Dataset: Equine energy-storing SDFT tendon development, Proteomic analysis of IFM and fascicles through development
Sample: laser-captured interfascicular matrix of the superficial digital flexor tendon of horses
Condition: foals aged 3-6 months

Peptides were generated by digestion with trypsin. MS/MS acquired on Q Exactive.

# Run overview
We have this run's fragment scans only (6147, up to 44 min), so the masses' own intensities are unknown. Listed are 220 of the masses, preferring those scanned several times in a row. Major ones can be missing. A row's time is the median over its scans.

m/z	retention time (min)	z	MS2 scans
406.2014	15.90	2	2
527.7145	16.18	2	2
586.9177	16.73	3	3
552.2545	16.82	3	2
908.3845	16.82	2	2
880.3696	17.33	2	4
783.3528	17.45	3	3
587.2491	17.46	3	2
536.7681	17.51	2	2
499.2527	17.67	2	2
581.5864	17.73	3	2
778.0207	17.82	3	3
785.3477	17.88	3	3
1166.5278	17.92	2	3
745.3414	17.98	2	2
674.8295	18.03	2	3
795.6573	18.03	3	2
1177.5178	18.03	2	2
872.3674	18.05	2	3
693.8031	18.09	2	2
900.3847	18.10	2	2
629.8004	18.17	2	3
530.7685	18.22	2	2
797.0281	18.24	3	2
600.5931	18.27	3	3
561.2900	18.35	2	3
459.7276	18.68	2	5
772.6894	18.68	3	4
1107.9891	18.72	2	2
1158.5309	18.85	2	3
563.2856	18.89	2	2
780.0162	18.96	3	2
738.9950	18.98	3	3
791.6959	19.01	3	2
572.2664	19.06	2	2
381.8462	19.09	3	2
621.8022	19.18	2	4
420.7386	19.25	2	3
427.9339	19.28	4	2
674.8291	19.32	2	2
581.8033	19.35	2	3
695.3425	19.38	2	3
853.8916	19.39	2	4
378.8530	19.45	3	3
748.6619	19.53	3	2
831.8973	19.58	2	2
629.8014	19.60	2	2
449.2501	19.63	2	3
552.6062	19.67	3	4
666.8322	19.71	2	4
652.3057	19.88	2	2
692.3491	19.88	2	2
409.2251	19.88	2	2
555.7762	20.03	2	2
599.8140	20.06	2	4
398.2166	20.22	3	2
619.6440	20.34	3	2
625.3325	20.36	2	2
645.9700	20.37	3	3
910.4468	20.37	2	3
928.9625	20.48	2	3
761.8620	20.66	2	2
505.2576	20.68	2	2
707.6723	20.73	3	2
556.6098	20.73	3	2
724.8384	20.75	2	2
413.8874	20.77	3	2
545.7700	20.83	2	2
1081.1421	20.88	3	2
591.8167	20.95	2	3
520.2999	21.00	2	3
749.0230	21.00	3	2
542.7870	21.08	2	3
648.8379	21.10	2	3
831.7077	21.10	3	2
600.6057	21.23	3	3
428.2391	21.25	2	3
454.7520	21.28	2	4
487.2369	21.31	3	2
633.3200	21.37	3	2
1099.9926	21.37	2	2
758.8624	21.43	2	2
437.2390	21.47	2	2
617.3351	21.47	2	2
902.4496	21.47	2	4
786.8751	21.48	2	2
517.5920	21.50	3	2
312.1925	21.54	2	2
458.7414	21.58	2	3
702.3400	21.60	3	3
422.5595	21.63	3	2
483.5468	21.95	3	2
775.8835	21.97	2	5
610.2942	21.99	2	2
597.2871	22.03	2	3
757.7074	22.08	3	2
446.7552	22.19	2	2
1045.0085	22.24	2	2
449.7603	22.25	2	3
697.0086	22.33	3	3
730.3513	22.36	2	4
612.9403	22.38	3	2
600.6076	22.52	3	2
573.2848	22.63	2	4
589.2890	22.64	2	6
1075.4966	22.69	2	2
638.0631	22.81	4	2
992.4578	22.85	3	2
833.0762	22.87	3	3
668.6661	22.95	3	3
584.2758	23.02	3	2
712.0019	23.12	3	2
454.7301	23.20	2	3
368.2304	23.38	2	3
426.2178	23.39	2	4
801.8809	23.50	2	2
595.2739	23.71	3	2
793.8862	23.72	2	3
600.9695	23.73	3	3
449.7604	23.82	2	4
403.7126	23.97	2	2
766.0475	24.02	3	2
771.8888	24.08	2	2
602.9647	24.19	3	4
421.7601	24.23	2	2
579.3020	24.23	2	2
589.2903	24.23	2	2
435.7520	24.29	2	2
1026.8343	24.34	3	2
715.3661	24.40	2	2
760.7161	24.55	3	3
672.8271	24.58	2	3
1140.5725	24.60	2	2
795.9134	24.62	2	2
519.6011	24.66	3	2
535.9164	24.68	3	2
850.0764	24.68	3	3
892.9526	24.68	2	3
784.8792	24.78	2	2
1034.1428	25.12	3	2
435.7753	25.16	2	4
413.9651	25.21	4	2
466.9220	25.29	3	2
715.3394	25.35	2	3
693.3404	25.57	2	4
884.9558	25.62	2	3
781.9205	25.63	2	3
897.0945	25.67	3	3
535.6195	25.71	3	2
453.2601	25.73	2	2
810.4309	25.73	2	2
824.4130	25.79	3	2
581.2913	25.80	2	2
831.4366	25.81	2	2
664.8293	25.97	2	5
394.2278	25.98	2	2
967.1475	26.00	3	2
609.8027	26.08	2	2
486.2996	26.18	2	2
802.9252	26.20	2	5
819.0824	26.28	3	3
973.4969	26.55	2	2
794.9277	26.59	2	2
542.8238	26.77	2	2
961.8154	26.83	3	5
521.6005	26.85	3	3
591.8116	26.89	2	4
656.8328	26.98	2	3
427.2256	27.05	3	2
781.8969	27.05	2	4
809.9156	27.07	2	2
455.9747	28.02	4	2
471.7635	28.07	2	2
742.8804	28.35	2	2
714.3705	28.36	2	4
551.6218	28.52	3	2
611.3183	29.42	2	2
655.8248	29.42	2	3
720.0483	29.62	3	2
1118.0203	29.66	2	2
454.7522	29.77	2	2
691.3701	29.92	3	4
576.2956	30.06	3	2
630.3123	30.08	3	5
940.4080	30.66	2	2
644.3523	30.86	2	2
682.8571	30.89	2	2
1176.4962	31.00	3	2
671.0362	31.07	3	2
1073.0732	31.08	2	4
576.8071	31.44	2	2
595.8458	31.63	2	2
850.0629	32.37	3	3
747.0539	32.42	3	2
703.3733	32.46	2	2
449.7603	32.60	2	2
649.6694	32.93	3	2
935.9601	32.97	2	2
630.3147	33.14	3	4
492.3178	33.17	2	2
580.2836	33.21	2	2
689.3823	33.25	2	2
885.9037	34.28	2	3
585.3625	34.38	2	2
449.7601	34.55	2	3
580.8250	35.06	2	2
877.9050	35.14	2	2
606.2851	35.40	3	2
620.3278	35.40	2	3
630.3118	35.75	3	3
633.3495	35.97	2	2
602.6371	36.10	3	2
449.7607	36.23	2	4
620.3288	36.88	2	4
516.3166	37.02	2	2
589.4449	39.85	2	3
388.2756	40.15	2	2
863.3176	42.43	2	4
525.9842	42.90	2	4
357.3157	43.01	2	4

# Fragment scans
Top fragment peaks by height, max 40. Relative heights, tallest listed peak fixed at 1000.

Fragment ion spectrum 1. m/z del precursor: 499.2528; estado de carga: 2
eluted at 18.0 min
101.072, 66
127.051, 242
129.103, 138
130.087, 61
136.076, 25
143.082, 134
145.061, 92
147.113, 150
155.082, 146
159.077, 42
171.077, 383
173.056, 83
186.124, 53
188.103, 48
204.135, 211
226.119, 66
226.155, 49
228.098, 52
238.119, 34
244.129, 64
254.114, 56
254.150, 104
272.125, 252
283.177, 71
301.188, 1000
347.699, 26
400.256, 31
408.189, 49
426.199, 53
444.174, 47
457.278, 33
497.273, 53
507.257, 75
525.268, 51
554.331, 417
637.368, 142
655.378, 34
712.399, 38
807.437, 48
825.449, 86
Putative peptide: GDP[Oxidation]GTPGVPGK
Certainty: fairly confident, 90%
Alternative assignments: -
Source protein: Collagen type IV alpha 1 chain (COL4A1, A0A9L0SYP8)
Ion assignments: [(147.113, "y1"), (204.135, "y2"), (301.188, "y3"), (400.256, "y4"), (457.278, "y5"), (554.331, "y6"), (655.378, "y7"), (712.399, "y8"), (825.449, "y9"), (173.056, "b2"), (444.174, "b5"), (129.103, "y1-H2O"), (130.087, "y1-NH3"), (186.124, "y2-H2O"), (283.177, "y3-H2O"), (637.368, "y7-H2O"), (347.699, "y8-H2O++"), (807.437, "y9-H2O"), (145.061, "a2"), (143.082, "internal-P[Oxidation]G-CO"), (155.082, "internal-PG"), (159.077, "internal-GT"), (171.077, "internal-P[Oxidation]G"), (254.114, "internal-P[Oxidation]GT-H2O"), (254.150, "internal-PGV"), (272.125, "internal-P[Oxidation]GT"), (426.199, "internal-P[Oxidation]GTPG"), (525.268, "internal-P[Oxidation]GTPGV")]

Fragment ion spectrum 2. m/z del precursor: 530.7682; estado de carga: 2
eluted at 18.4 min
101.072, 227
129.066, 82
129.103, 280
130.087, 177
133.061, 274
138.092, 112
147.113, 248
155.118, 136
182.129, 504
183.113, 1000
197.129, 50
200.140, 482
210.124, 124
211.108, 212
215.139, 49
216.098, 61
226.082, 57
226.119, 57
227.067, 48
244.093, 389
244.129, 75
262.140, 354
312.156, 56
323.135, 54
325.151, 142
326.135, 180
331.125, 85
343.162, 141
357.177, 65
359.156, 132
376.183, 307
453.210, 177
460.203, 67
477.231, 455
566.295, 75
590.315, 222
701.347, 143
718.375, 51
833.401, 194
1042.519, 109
Putative peptide: QVDQLTNDK
Certainty: confident, 99%
Alternative assignments: -
Source protein: Vimentin (VIM, F7B5C4)
Ion assignments: [(147.113, "y1"), (262.140, "y2"), (376.183, "y3"), (477.231, "y4"), (590.315, "y5"), (718.375, "y6"), (833.401, "y7"), (343.162, "b3"), (129.103, "y1-H2O"), (130.087, "y1-NH3"), (244.129, "y2-H2O"), (359.156, "y3-NH3"), (460.203, "y4-NH3"), (701.347, "y6-NH3"), (210.124, "b2-H2O"), (211.108, "b2-NH3"), (325.151, "b3-H2O"), (326.135, "b3-NH3"), (453.210, "b4-H2O"), (566.295, "b5-H2O"), (101.072, "a1"), (200.140, "a2"), (197.129, "internal-LT-H2O"), (215.139, "internal-LT"), (216.098, "internal-TN"), (244.093, "internal-DQ"), (331.125, "internal-TND"), (357.177, "internal-DQL")]

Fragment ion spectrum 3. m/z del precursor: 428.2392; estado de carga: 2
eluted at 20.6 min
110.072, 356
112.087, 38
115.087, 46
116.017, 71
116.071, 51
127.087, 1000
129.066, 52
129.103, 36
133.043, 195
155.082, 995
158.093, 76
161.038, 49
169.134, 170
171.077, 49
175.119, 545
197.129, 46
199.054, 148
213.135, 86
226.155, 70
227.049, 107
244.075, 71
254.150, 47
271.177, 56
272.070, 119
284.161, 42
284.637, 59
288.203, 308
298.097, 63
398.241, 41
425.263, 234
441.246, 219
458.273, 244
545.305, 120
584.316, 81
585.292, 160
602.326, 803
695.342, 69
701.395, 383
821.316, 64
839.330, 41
Putative peptide: GPVGSP[Oxidation]GLR
Certainty: leaning, 75%
Alternative assignments: another sequence or form, doubtful, 25%
Source protein: Collagen type IV alpha 2 chain (COL4A2, F6Q0M8), if the peptide is right
Ion assignments: [(175.119, "y1"), (288.203, "y2"), (458.273, "y4"), (545.305, "y5"), (602.326, "y6"), (701.395, "y7"), (155.082, "b2"), (254.150, "b3"), (158.093, "y1-NH3"), (271.177, "y2-NH3"), (441.246, "y4-NH3"), (584.316, "y6-H2O"), (127.087, "a2"), (226.155, "a3"), (169.134, "internal-PV-CO"), (171.077, "internal-P[Oxidation]G"), (197.129, "internal-PV"), (284.161, "internal-P[Oxidation]GL"), (112.087, "R-NH3 immonium")]

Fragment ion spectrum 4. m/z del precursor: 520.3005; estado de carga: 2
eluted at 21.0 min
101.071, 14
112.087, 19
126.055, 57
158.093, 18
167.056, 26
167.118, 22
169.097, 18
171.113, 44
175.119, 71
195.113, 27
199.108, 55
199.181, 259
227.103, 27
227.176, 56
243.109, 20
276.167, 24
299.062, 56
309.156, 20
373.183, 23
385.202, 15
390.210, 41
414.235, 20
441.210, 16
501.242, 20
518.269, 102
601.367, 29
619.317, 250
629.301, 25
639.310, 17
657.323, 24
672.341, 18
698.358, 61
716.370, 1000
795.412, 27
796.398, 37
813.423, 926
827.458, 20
Putative peptide: LLPPTQNTR
Certainty: confident, 99%
Alternative assignments: -
Source protein: Collagen alpha-1(VI) chain (COL6A1, A0A3Q2KM06)
Ion assignments: [(175.119, "y1"), (276.167, "y2"), (390.210, "y3"), (518.269, "y4"), (619.317, "y5"), (716.370, "y6"), (813.423, "y7"), (227.176, "b2"), (158.093, "y1-NH3"), (373.183, "y3-NH3"), (501.242, "y4-NH3"), (698.358, "y6-H2O"), (795.412, "y7-H2O"), (796.398, "y7-NH3"), (199.181, "a2"), (167.118, "internal-PP-CO"), (171.113, "internal-PT-CO"), (195.113, "internal-PP"), (199.108, "internal-PT"), (243.109, "internal-QN"), (441.210, "internal-PTQN"), (639.310, "internal-PPTQNT"), (101.071, "Q immonium"), (112.087, "R-NH3 immonium")]

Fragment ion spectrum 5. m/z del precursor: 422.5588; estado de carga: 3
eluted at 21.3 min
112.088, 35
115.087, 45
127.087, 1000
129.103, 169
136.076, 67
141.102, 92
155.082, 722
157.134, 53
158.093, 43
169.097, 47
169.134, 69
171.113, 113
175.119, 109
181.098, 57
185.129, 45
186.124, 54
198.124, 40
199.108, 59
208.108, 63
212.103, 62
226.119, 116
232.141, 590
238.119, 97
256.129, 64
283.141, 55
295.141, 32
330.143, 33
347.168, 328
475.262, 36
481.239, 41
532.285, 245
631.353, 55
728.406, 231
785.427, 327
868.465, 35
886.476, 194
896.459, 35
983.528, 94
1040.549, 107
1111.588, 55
Putative peptide: GPAGPTGPVGKDGR
Certainty: confident, 99%
Alternative assignments: -
Source protein: Collagen type I alpha 2 chain (COL1A2, F6RTI8)
Ion assignments: [(175.119, "y1"), (232.141, "y2"), (347.168, "y3"), (475.262, "y4"), (532.285, "y5"), (631.353, "y6"), (728.406, "y7"), (785.427, "y8"), (886.476, "y9"), (983.528, "y10"), (1040.549, "y11"), (1111.588, "y12"), (155.082, "b2"), (226.119, "b3"), (283.141, "b4"), (481.239, "b6"), (158.093, "y1-NH3"), (330.143, "y3-NH3"), (868.465, "y9-H2O"), (208.108, "b3-H2O"), (127.087, "a2"), (198.124, "a3"), (141.102, "internal-PA-CO"), (169.097, "internal-PA"), (171.113, "internal-PT-CO"), (181.098, "internal-PT-H2O"), (186.124, "internal-GK"), (199.108, "internal-PT"), (238.119, "internal-GPT-H2O"), (256.129, "internal-GPT"), (112.088, "R-NH3 immonium")]

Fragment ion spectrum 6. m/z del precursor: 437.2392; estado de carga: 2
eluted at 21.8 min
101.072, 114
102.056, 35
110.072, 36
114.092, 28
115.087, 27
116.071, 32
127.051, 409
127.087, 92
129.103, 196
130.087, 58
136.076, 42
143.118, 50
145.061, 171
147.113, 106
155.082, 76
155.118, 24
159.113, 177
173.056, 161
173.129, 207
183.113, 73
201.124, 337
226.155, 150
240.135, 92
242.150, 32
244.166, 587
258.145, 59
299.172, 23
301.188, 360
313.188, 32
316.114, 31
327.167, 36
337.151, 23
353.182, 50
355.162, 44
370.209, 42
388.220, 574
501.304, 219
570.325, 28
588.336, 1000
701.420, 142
Putative peptide: GDISISGPK
Certainty: confident, 99%
Alternative assignments: -
Source protein: AHNAK nucleoprotein (AHNAK, A0A3Q2HJF2)
Ion assignments: [(147.113, "y1"), (244.166, "y2"), (301.188, "y3"), (388.220, "y4"), (501.304, "y5"), (588.336, "y6"), (701.420, "y7"), (173.056, "b2"), (129.103, "y1-H2O"), (130.087, "y1-NH3"), (226.155, "y2-H2O"), (370.209, "y4-H2O"), (242.150, "y5-H2O++"), (570.325, "y6-H2O"), (355.162, "b4-H2O"), (145.061, "a2"), (258.145, "a3"), (127.087, "internal-GP-CO"), (155.082, "internal-GP"), (173.129, "internal-IS-CO"), (183.113, "internal-IS-H2O"), (201.124, "internal-IS")]

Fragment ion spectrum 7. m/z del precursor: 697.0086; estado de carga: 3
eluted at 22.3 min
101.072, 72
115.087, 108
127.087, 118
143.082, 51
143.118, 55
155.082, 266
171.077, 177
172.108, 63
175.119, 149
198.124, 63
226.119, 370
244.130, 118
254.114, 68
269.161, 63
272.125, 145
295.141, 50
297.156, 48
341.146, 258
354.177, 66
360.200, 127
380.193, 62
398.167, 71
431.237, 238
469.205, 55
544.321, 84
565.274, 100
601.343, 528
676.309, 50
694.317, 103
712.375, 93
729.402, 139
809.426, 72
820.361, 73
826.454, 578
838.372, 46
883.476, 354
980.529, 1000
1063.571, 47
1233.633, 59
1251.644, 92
Putative peptide: GSPGADGPAGAP[Oxidation]GTPGPQGIAGQR
Certainty: tentative, 40%
Alternative assignments: another sequence or form, tentative, 60%
Source protein: Collagen type I alpha 1 chain (COL1A1, A0A9L0RB71), if the peptide is right
Ion assignments: [(175.119, "y1"), (360.200, "y3"), (431.237, "y4"), (544.321, "y5"), (601.343, "y6"), (729.402, "y7"), (826.454, "y8"), (883.476, "y9"), (980.529, "y10"), (1251.644, "y13"), (838.372, "b11"), (712.375, "y7-NH3"), (809.426, "y8-NH3"), (1063.571, "y11-H2O"), (1233.633, "y13-H2O"), (820.361, "b11-H2O"), (127.087, "internal-PG-CO"), (143.082, "internal-P[Oxidation]G-CO"), (155.082, "internal-PG"), (171.077, "internal-P[Oxidation]G"), (198.124, "internal-PQ-CO"), (226.119, "internal-PQ"), (254.114, "internal-P[Oxidation]GT-H2O"), (272.125, "internal-P[Oxidation]GT"), (297.156, "internal-PAGA"), (341.146, "internal-PGAD"), (380.193, "internal-PGPQ"), (398.167, "internal-PGADG"), (101.072, "Q immonium")]

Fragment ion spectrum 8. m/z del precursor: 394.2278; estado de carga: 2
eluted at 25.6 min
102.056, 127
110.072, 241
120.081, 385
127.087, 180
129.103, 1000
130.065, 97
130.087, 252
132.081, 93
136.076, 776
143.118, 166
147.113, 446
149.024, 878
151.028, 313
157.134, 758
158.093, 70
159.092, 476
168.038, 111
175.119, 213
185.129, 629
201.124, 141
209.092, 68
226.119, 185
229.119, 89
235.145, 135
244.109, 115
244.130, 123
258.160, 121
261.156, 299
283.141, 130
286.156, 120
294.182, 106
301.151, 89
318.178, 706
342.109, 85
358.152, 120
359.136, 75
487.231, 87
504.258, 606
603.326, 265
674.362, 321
Putative peptide: IAVWGNK
Certainty: confident, 99%
Alternative assignments: -
Source protein: Glutathione S-transferase (F6Z2I7)
Ion assignments: [(147.113, "y1"), (261.156, "y2"), (318.178, "y3"), (504.258, "y4"), (603.326, "y5"), (674.362, "y6"), (185.129, "b2"), (129.103, "y1-H2O"), (130.087, "y1-NH3"), (244.130, "y2-NH3"), (301.151, "y3-NH3"), (487.231, "y4-NH3"), (157.134, "a2"), (244.109, "internal-WG"), (258.160, "internal-VW-CO"), (286.156, "internal-VW"), (358.152, "internal-WGN"), (159.092, "W immonium")]

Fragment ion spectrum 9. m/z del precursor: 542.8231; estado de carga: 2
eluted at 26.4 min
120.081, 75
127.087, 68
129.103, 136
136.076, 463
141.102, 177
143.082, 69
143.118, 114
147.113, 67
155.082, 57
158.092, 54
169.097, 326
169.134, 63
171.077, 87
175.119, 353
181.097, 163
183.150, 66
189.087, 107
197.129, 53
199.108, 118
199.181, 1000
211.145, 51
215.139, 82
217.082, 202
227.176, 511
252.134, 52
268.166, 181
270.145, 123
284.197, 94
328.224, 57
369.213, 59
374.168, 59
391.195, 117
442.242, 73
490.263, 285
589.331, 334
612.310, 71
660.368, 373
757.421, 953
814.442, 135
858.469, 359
Putative peptide: LITPAVVSER
Certainty: confident, 99%
Alternative assignments: -
Source protein: Small ribosomal subunit protein eS25 (RPS25, A0A9L0SZT2)
Ion assignments: [(175.119, "y1"), (391.195, "y3"), (490.263, "y4"), (589.331, "y5"), (660.368, "y6"), (757.421, "y7"), (858.469, "y8"), (227.176, "b2"), (328.224, "b3"), (158.092, "y1-NH3"), (374.168, "y3-NH3"), (199.181, "a2"), (141.102, "internal-PA-CO"), (169.097, "internal-PA"), (181.097, "internal-TP-H2O"), (189.087, "internal-SE-CO"), (197.129, "internal-IT-H2O"), (199.108, "internal-TP"), (215.139, "internal-IT"), (217.082, "internal-SE"), (252.134, "internal-TPA-H2O"), (268.166, "internal-PAV"), (270.145, "internal-TPA"), (369.213, "internal-TPAV")]

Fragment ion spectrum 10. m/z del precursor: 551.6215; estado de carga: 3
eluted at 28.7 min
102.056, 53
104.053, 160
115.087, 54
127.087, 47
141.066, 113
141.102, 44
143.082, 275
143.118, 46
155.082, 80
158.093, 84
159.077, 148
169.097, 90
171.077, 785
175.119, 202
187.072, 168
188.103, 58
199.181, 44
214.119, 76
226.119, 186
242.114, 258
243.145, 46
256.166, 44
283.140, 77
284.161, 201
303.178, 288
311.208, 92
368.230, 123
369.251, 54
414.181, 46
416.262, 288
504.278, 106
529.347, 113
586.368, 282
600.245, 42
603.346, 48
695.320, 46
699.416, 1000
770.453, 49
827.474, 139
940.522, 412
Putative peptide: GEMGPAGIP[Oxidation]GAP[Oxidation]GLIGAR
Certainty: fairly confident, 90%
Alternative assignments: -
Source protein: Collagen type III alpha 1 chain (COL3A1, A0A9L0T3T3)
Ion assignments: [(175.119, "y1"), (303.178, "y3"), (416.262, "y4"), (529.347, "y5"), (586.368, "y6"), (699.416, "y7"), (770.453, "y8"), (827.474, "y9"), (940.522, "y10"), (187.072, "b2"), (600.245, "b7"), (158.093, "y1-NH3"), (695.320, "b8-H2O"), (159.077, "a2"), (127.087, "internal-GP-CO"), (141.102, "internal-PA-CO"), (143.082, "internal-P[Oxidation]G-CO"), (155.082, "internal-GP"), (169.097, "internal-PA"), (171.077, "internal-P[Oxidation]G"), (226.119, "internal-GPA"), (242.114, "internal-P[Oxidation]GA"), (283.140, "internal-GPAG"), (284.161, "internal-GIP[Oxidation]"), (102.056, "E immonium"), (104.053, "M immonium")]

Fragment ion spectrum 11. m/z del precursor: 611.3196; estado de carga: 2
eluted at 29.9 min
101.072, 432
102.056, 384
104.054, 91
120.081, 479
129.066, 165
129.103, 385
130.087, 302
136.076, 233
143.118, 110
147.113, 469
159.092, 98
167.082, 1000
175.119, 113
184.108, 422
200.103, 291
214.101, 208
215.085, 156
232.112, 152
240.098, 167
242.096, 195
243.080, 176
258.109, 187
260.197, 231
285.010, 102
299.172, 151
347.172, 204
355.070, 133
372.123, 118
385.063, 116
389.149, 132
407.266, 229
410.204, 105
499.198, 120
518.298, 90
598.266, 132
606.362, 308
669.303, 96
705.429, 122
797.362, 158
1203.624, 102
Putative peptide: QMEQVAQFLK
Certainty: confident, 99%
Alternative assignments: -
Source protein: Transgelin (SIDT2, A0A5F5PZ70)
Ion assignments: [(147.113, "y1"), (260.197, "y2"), (407.266, "y3"), (606.362, "y5"), (705.429, "y6"), (389.149, "b3"), (129.103, "y1-H2O"), (130.087, "y1-NH3"), (518.298, "y4-NH3"), (242.096, "b2-H2O"), (243.080, "b2-NH3"), (372.123, "b3-NH3"), (499.198, "b4-H2O"), (598.266, "b5-H2O"), (669.303, "b6-H2O"), (797.362, "b7-H2O"), (101.072, "a1"), (232.112, "a2"), (200.103, "internal-AQ"), (240.098, "internal-EQ-H2O"), (258.109, "internal-EQ"), (299.172, "internal-QVA"), (347.172, "internal-AQF"), (102.056, "E immonium"), (104.054, "M immonium"), (120.081, "F immonium")]

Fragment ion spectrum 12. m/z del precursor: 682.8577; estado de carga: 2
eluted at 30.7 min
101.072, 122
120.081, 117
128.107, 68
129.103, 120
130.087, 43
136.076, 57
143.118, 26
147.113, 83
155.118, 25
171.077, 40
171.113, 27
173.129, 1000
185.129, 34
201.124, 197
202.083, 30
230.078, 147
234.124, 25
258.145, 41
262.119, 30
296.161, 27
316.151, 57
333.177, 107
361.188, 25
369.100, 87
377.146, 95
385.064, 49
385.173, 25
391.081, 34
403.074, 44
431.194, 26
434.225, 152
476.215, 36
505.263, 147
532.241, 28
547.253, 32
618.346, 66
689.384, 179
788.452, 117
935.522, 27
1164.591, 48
Putative peptide: TVDNFVALATGEK
Certainty: confident, 99%
Alternative assignments: -
Source protein: Peptidyl-prolyl cis-trans isomerase (PPIB, A5YBL8)
Ion assignments: [(147.113, "y1"), (333.177, "y3"), (434.225, "y4"), (505.263, "y5"), (618.346, "y6"), (689.384, "y7"), (788.452, "y8"), (935.522, "y9"), (1164.591, "y11"), (201.124, "b2"), (316.151, "b3"), (129.103, "y1-H2O"), (130.087, "y1-NH3"), (258.145, "y2-H2O"), (173.129, "a2"), (143.118, "internal-VA-CO"), (171.113, "internal-VA"), (185.129, "internal-AL"), (202.083, "internal-DN-CO"), (230.078, "internal-DN"), (234.124, "internal-NF-CO"), (262.119, "internal-NF"), (361.188, "internal-NFV"), (377.146, "internal-DNF"), (476.215, "internal-VDNF"), (120.081, "F immonium")]

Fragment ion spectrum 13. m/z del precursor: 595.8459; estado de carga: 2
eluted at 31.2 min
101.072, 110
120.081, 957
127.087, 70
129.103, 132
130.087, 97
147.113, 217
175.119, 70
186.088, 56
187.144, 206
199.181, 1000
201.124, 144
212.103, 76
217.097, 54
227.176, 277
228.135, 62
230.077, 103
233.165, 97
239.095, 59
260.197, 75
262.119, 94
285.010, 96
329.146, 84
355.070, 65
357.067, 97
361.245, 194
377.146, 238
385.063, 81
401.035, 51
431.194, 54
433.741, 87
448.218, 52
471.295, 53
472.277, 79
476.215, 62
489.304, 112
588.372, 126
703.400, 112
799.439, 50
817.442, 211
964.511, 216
Putative peptide: LLFNDVQTLK
Certainty: confident, 99%
Alternative assignments: -
Source protein: Plectin (PLEC, A0A9L0RSR0)
Ion assignments: [(147.113, "y1"), (260.197, "y2"), (361.245, "y3"), (489.304, "y4"), (588.372, "y5"), (703.400, "y6"), (817.442, "y7"), (964.511, "y8"), (227.176, "b2"), (129.103, "y1-H2O"), (130.087, "y1-NH3"), (471.295, "y4-H2O"), (472.277, "y4-NH3"), (799.439, "y7-H2O"), (199.181, "a2"), (228.135, "internal-VQ"), (230.077, "internal-ND"), (262.119, "internal-FN"), (329.146, "internal-NDV"), (377.146, "internal-FND"), (476.215, "internal-FNDV"), (101.072, "Q immonium"), (120.081, "F immonium")]

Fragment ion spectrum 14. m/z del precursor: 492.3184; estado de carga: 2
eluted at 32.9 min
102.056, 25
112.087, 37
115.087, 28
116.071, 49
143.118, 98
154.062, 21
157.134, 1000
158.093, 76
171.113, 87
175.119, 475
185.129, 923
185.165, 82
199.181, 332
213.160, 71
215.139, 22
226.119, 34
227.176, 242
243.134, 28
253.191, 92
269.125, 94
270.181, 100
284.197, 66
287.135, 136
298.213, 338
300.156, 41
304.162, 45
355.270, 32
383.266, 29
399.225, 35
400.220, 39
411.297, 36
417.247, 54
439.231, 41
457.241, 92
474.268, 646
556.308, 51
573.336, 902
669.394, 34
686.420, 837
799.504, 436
Putative peptide: ALILVGLER
Certainty: confident, 99%
Alternative assignments: -
Source protein: Collagen alpha-3(VI) chain (COL6A3, A0A5F5PTP6)
Ion assignments: [(175.119, "y1"), (304.162, "y2"), (417.247, "y3"), (474.268, "y4"), (573.336, "y5"), (686.420, "y6"), (799.504, "y7"), (185.129, "b2"), (298.213, "b3"), (411.297, "b4"), (158.093, "y1-NH3"), (287.135, "y2-NH3"), (400.220, "y3-NH3"), (457.241, "y4-NH3"), (556.308, "y5-NH3"), (669.394, "y6-NH3"), (157.134, "a2"), (143.118, "internal-GL-CO"), (171.113, "internal-GL"), (185.165, "internal-LV-CO"), (199.181, "internal-LI-CO"), (213.160, "internal-LV"), (215.139, "internal-LE-CO"), (227.176, "internal-LI"), (243.134, "internal-LE"), (270.181, "internal-LVG"), (300.156, "internal-GLE"), (383.266, "internal-ILVG"), (399.225, "internal-VGLE"), (102.056, "E immonium"), (112.087, "R-NH3 immonium")]

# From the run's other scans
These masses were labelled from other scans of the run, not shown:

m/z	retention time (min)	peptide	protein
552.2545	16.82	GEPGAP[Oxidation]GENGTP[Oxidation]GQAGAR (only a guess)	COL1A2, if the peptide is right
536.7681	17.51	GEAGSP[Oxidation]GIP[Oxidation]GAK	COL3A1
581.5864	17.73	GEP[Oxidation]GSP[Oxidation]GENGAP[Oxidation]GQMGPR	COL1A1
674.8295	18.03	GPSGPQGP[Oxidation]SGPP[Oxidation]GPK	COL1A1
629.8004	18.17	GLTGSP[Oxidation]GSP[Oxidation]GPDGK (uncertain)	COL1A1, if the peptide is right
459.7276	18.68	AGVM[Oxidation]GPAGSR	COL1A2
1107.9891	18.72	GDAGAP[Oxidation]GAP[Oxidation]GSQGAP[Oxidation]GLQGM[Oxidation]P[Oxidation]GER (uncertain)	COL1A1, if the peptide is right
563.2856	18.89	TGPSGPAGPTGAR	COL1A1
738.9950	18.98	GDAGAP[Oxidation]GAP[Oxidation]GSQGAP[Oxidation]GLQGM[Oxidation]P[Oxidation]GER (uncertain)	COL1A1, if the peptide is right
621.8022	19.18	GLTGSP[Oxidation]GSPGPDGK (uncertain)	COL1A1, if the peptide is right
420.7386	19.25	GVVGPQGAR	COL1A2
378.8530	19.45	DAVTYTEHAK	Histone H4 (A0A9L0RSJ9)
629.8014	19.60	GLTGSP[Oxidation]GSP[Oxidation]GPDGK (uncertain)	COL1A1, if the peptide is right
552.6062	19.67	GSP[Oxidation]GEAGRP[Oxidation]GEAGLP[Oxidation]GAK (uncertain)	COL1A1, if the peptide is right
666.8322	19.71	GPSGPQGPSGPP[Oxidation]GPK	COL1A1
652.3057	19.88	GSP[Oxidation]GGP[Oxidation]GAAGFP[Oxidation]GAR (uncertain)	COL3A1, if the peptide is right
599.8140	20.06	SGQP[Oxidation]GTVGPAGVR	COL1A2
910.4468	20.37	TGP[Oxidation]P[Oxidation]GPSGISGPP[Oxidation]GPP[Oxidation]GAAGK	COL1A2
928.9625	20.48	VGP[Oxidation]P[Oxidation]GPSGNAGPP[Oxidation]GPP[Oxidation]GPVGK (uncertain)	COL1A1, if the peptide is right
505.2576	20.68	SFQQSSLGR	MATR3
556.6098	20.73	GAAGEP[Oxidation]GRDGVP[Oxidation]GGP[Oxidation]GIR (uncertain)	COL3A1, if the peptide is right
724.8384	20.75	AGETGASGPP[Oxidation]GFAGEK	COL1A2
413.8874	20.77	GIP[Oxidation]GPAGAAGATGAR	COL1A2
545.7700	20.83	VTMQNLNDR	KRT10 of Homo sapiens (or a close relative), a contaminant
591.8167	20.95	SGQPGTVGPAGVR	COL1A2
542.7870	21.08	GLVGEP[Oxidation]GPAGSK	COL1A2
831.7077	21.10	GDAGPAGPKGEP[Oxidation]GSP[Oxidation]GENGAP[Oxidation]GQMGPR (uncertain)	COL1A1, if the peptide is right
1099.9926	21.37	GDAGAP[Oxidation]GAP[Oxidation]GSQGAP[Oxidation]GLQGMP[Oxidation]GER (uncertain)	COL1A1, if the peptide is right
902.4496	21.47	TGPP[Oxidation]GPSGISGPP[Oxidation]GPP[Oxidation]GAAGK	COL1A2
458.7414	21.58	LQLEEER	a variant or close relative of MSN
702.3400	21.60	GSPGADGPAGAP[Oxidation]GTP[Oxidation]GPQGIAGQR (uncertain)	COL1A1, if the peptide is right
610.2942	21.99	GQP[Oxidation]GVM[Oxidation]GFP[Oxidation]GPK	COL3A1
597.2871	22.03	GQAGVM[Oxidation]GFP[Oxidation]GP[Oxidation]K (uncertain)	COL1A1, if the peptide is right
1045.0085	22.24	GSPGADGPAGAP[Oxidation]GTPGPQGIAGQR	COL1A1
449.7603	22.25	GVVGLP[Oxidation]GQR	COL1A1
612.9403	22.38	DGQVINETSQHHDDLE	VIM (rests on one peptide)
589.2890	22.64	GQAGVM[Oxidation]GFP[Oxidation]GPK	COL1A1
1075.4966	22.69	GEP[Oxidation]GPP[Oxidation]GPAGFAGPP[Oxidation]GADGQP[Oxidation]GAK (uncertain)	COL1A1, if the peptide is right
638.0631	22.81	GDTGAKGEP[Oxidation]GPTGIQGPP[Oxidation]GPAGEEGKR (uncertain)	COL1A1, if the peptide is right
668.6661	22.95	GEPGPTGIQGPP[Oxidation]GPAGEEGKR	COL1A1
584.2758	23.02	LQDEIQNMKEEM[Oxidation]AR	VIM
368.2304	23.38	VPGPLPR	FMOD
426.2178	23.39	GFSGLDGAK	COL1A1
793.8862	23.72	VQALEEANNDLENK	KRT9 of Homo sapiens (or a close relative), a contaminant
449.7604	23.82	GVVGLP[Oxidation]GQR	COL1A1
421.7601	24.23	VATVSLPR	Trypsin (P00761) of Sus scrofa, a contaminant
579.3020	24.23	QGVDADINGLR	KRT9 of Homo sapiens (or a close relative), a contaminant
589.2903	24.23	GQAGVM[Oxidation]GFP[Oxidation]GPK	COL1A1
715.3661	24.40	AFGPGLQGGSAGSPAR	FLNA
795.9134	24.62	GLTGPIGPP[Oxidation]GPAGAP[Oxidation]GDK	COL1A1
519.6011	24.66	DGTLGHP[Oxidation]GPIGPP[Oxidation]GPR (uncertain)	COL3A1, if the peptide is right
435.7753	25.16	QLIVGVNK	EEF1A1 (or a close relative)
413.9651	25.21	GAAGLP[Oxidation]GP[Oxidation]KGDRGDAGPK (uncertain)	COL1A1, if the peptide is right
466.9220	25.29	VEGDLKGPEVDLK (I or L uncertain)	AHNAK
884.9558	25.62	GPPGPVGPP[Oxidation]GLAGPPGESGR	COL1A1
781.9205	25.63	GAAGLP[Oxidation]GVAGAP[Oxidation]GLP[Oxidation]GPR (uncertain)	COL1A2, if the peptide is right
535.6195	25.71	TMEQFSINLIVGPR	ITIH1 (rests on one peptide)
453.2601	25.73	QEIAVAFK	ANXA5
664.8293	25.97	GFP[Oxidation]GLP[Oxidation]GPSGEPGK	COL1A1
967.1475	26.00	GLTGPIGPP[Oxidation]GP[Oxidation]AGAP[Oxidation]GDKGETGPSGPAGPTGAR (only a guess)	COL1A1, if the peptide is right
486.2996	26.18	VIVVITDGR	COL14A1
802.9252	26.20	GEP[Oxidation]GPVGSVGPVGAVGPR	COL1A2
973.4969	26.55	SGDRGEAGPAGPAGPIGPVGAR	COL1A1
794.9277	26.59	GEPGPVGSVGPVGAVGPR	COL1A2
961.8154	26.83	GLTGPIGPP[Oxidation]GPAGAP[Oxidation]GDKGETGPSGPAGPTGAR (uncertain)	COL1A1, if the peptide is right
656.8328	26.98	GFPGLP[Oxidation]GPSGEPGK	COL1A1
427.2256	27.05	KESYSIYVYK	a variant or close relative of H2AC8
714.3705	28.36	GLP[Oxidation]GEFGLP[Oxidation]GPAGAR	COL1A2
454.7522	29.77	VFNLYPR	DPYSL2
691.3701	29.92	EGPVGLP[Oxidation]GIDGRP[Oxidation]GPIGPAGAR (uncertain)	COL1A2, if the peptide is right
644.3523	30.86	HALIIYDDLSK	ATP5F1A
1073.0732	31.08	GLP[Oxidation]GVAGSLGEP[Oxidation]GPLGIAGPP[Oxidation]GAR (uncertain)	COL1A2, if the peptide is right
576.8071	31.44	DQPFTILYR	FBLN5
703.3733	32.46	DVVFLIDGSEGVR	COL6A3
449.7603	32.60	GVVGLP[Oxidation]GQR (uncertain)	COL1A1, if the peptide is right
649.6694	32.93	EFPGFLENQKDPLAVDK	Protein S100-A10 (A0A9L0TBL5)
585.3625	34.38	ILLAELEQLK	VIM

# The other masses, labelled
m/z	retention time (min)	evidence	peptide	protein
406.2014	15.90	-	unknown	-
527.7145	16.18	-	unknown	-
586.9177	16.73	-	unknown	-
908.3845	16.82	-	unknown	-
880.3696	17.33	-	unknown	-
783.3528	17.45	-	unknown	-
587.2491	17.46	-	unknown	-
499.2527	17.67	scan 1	GDP[Oxidation]GTPGVPGK	COL4A1
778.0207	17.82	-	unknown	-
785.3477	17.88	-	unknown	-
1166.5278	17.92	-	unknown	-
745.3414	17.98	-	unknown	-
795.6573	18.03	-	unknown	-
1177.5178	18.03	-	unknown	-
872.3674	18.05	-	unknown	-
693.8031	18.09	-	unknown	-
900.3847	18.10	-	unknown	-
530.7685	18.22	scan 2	QVDQLTNDK	VIM
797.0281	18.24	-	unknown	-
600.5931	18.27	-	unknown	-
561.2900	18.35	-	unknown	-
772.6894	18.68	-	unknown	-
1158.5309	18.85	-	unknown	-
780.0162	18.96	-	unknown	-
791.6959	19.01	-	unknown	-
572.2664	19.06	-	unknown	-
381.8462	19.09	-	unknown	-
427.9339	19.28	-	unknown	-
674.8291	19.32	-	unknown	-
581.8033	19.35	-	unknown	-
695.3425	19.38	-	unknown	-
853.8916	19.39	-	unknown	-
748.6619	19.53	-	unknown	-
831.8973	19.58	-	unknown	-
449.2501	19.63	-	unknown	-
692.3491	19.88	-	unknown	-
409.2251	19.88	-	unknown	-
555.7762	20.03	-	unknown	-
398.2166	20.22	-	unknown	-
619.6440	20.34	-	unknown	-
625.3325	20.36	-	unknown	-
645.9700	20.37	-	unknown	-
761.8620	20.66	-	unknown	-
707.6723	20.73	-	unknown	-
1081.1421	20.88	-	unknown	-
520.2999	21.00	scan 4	LLPPTQNTR	COL6A1
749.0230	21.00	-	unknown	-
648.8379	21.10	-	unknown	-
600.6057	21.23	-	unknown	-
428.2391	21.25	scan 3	GPVGSP[Oxidation]GLR (uncertain)	COL4A2, if the peptide is right
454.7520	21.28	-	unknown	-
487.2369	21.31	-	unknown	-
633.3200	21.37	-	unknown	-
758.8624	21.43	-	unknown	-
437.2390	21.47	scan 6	GDISISGPK	AHNAK
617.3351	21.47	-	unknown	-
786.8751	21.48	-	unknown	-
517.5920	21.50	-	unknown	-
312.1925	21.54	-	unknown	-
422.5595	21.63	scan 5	GPAGPTGPVGKDGR	COL1A2
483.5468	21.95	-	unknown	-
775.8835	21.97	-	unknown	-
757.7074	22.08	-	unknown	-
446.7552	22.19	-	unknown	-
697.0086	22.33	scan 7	GSPGADGPAGAP[Oxidation]GTPGPQGIAGQR (only a guess)	COL1A1, if the peptide is right
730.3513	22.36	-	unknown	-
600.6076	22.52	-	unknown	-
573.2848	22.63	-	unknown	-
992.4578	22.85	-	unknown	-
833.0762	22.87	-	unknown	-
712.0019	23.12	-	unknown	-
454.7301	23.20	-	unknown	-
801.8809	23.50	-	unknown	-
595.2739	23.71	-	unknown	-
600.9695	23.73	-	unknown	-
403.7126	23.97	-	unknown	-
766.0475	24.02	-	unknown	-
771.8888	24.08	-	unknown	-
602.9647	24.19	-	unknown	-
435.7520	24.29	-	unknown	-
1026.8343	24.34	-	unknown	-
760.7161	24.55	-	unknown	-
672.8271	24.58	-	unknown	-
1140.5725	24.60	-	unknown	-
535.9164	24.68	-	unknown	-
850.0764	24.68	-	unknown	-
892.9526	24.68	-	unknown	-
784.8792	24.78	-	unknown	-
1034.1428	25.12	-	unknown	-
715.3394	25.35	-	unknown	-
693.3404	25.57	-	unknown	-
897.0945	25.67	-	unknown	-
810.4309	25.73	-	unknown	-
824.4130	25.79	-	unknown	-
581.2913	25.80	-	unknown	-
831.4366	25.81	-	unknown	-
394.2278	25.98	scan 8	IAVWGNK	Glutathione S-transferase (F6Z2I7)
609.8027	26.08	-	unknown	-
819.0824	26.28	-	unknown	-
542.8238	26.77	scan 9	LITPAVVSER	RPS25
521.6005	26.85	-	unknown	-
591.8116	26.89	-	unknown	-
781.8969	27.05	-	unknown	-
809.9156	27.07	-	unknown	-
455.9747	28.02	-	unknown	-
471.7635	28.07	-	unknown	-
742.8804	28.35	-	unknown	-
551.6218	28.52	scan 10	GEMGPAGIP[Oxidation]GAP[Oxidation]GLIGAR	COL3A1
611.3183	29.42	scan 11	QMEQVAQFLK	SIDT2
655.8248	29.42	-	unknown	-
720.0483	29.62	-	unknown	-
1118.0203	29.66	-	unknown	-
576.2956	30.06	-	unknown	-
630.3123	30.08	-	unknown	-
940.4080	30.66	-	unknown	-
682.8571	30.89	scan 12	TVDNFVALATGEK	PPIB
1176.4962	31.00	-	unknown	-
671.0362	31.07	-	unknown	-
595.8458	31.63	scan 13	LLFNDVQTLK	PLEC
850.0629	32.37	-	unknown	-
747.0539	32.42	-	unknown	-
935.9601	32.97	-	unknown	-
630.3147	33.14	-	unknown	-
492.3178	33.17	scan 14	ALILVGLER	COL6A3
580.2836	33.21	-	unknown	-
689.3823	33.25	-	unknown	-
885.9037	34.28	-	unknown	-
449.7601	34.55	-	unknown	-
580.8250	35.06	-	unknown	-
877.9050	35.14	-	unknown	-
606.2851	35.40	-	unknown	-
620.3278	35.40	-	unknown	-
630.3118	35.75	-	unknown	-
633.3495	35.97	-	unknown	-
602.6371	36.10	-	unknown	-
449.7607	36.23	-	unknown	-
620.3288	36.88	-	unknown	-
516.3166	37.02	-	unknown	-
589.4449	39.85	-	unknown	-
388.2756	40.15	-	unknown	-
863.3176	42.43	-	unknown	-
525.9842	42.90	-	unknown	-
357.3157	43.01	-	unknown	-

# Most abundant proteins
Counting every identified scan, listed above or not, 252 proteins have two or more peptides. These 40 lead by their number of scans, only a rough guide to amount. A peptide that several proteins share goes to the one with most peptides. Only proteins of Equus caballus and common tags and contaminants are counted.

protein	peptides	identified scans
Collagen type I alpha 1 chain (COL1A1, A0A9L0RB71)	58	199
Collagen type I alpha 2 chain (COL1A2, F6RTI8)	46	140
Collagen alpha-3(VI) chain (COL6A3, A0A5F5PTP6)	89	115
AHNAK nucleoprotein (AHNAK, A0A3Q2HJF2)	73	76
Vimentin (VIM, F7B5C4)	42	67
Filamin A (FLNA, F7BH02)	56	60
Fibrillin-1 (FBN1, F7CKI7)	49	56
Collagen type III alpha 1 chain (COL3A1, A0A9L0T3T3)	34	56
Collagen alpha-1(XII) chain (COL12A1, A0A3Q2HPX3)	48	53
Prelamin-A/C (LMNA, A0A9L0R6R8)	40	52
Collagen alpha-1(XIV) chain (COL14A1, A0A9L0RD15)	38	50
Myosin-9 (MYH9, F6X485)	42	49
Plectin (PLEC, A0A9L0RSR0)	44	46
Actin, cytoplasmic 1 (ACTB, P60708)	26	46
Basement membrane-specific heparan sulfate proteoglycan core protein (HSPG2, F7C0I7)	32	37
Annexin (ANXA2, A0A9L0RJG1)	24	33
Collagen alpha-2(VI) chain (COL6A2, A0A9L0T114)	25	32
Collagen alpha-1(VI) chain (COL6A1, A0A3Q2KM06)	17	29
Keratin, type II cytoskeletal 1 (KRT1, P04264, Homo sapiens), a common contaminant	22	26
Albumin (ALB, P35747)	23	25
Keratin, type I cytoskeletal 10 (KRT10, P13645, Homo sapiens), a common contaminant	18	25
Vinculin (VCL, A0A9L0RX02)	22	23
Keratin, type I cytoskeletal 9 (KRT9, P35527, Homo sapiens), a common contaminant	16	21
Laminin subunit beta 2 (LAMB2, F7BK38)	17	19
F-actin cross-linking protein (ACTN4, A0A3Q2I5S8)	17	19
Tubulin beta chain (TUBB, A0A3Q2HLJ4)	12	18
Spectrin alpha chain, non-erythrocytic 1 (SPTAN1, A0A3Q2LB26)	17	17
Decorin (DCN, O46542)	13	17
Histone H4 (A0A9L0RSJ9)	10	17
Histone H2B (H2AC8, A0A9L0R2L2)	8	17
Annexin A1 (ANXA1, Q8HZM6)	13	15
Biglycan (BGN, O46403)	12	15
Laminin subunit gamma-1 (LAMC1, F7CV04)	11	14
Uncharacterized protein (F7ANC9)	9	14
Fibromodulin (FMOD, A2Q126)	8	14
Tropomyosin alpha-4 chain (TPM4, P02561)	13	13
Laminin subunit alpha-5 (LAMA5, F7BXV9)	13	13
Nidogen-1 (NID1, F6XH19)	11	13
Keratin, type II cytoskeletal 2 epidermal (KRT2, P35908, Homo sapiens), a common contaminant	12	12
Spectrin beta chain (SPTBN1, F6UM00)	12	12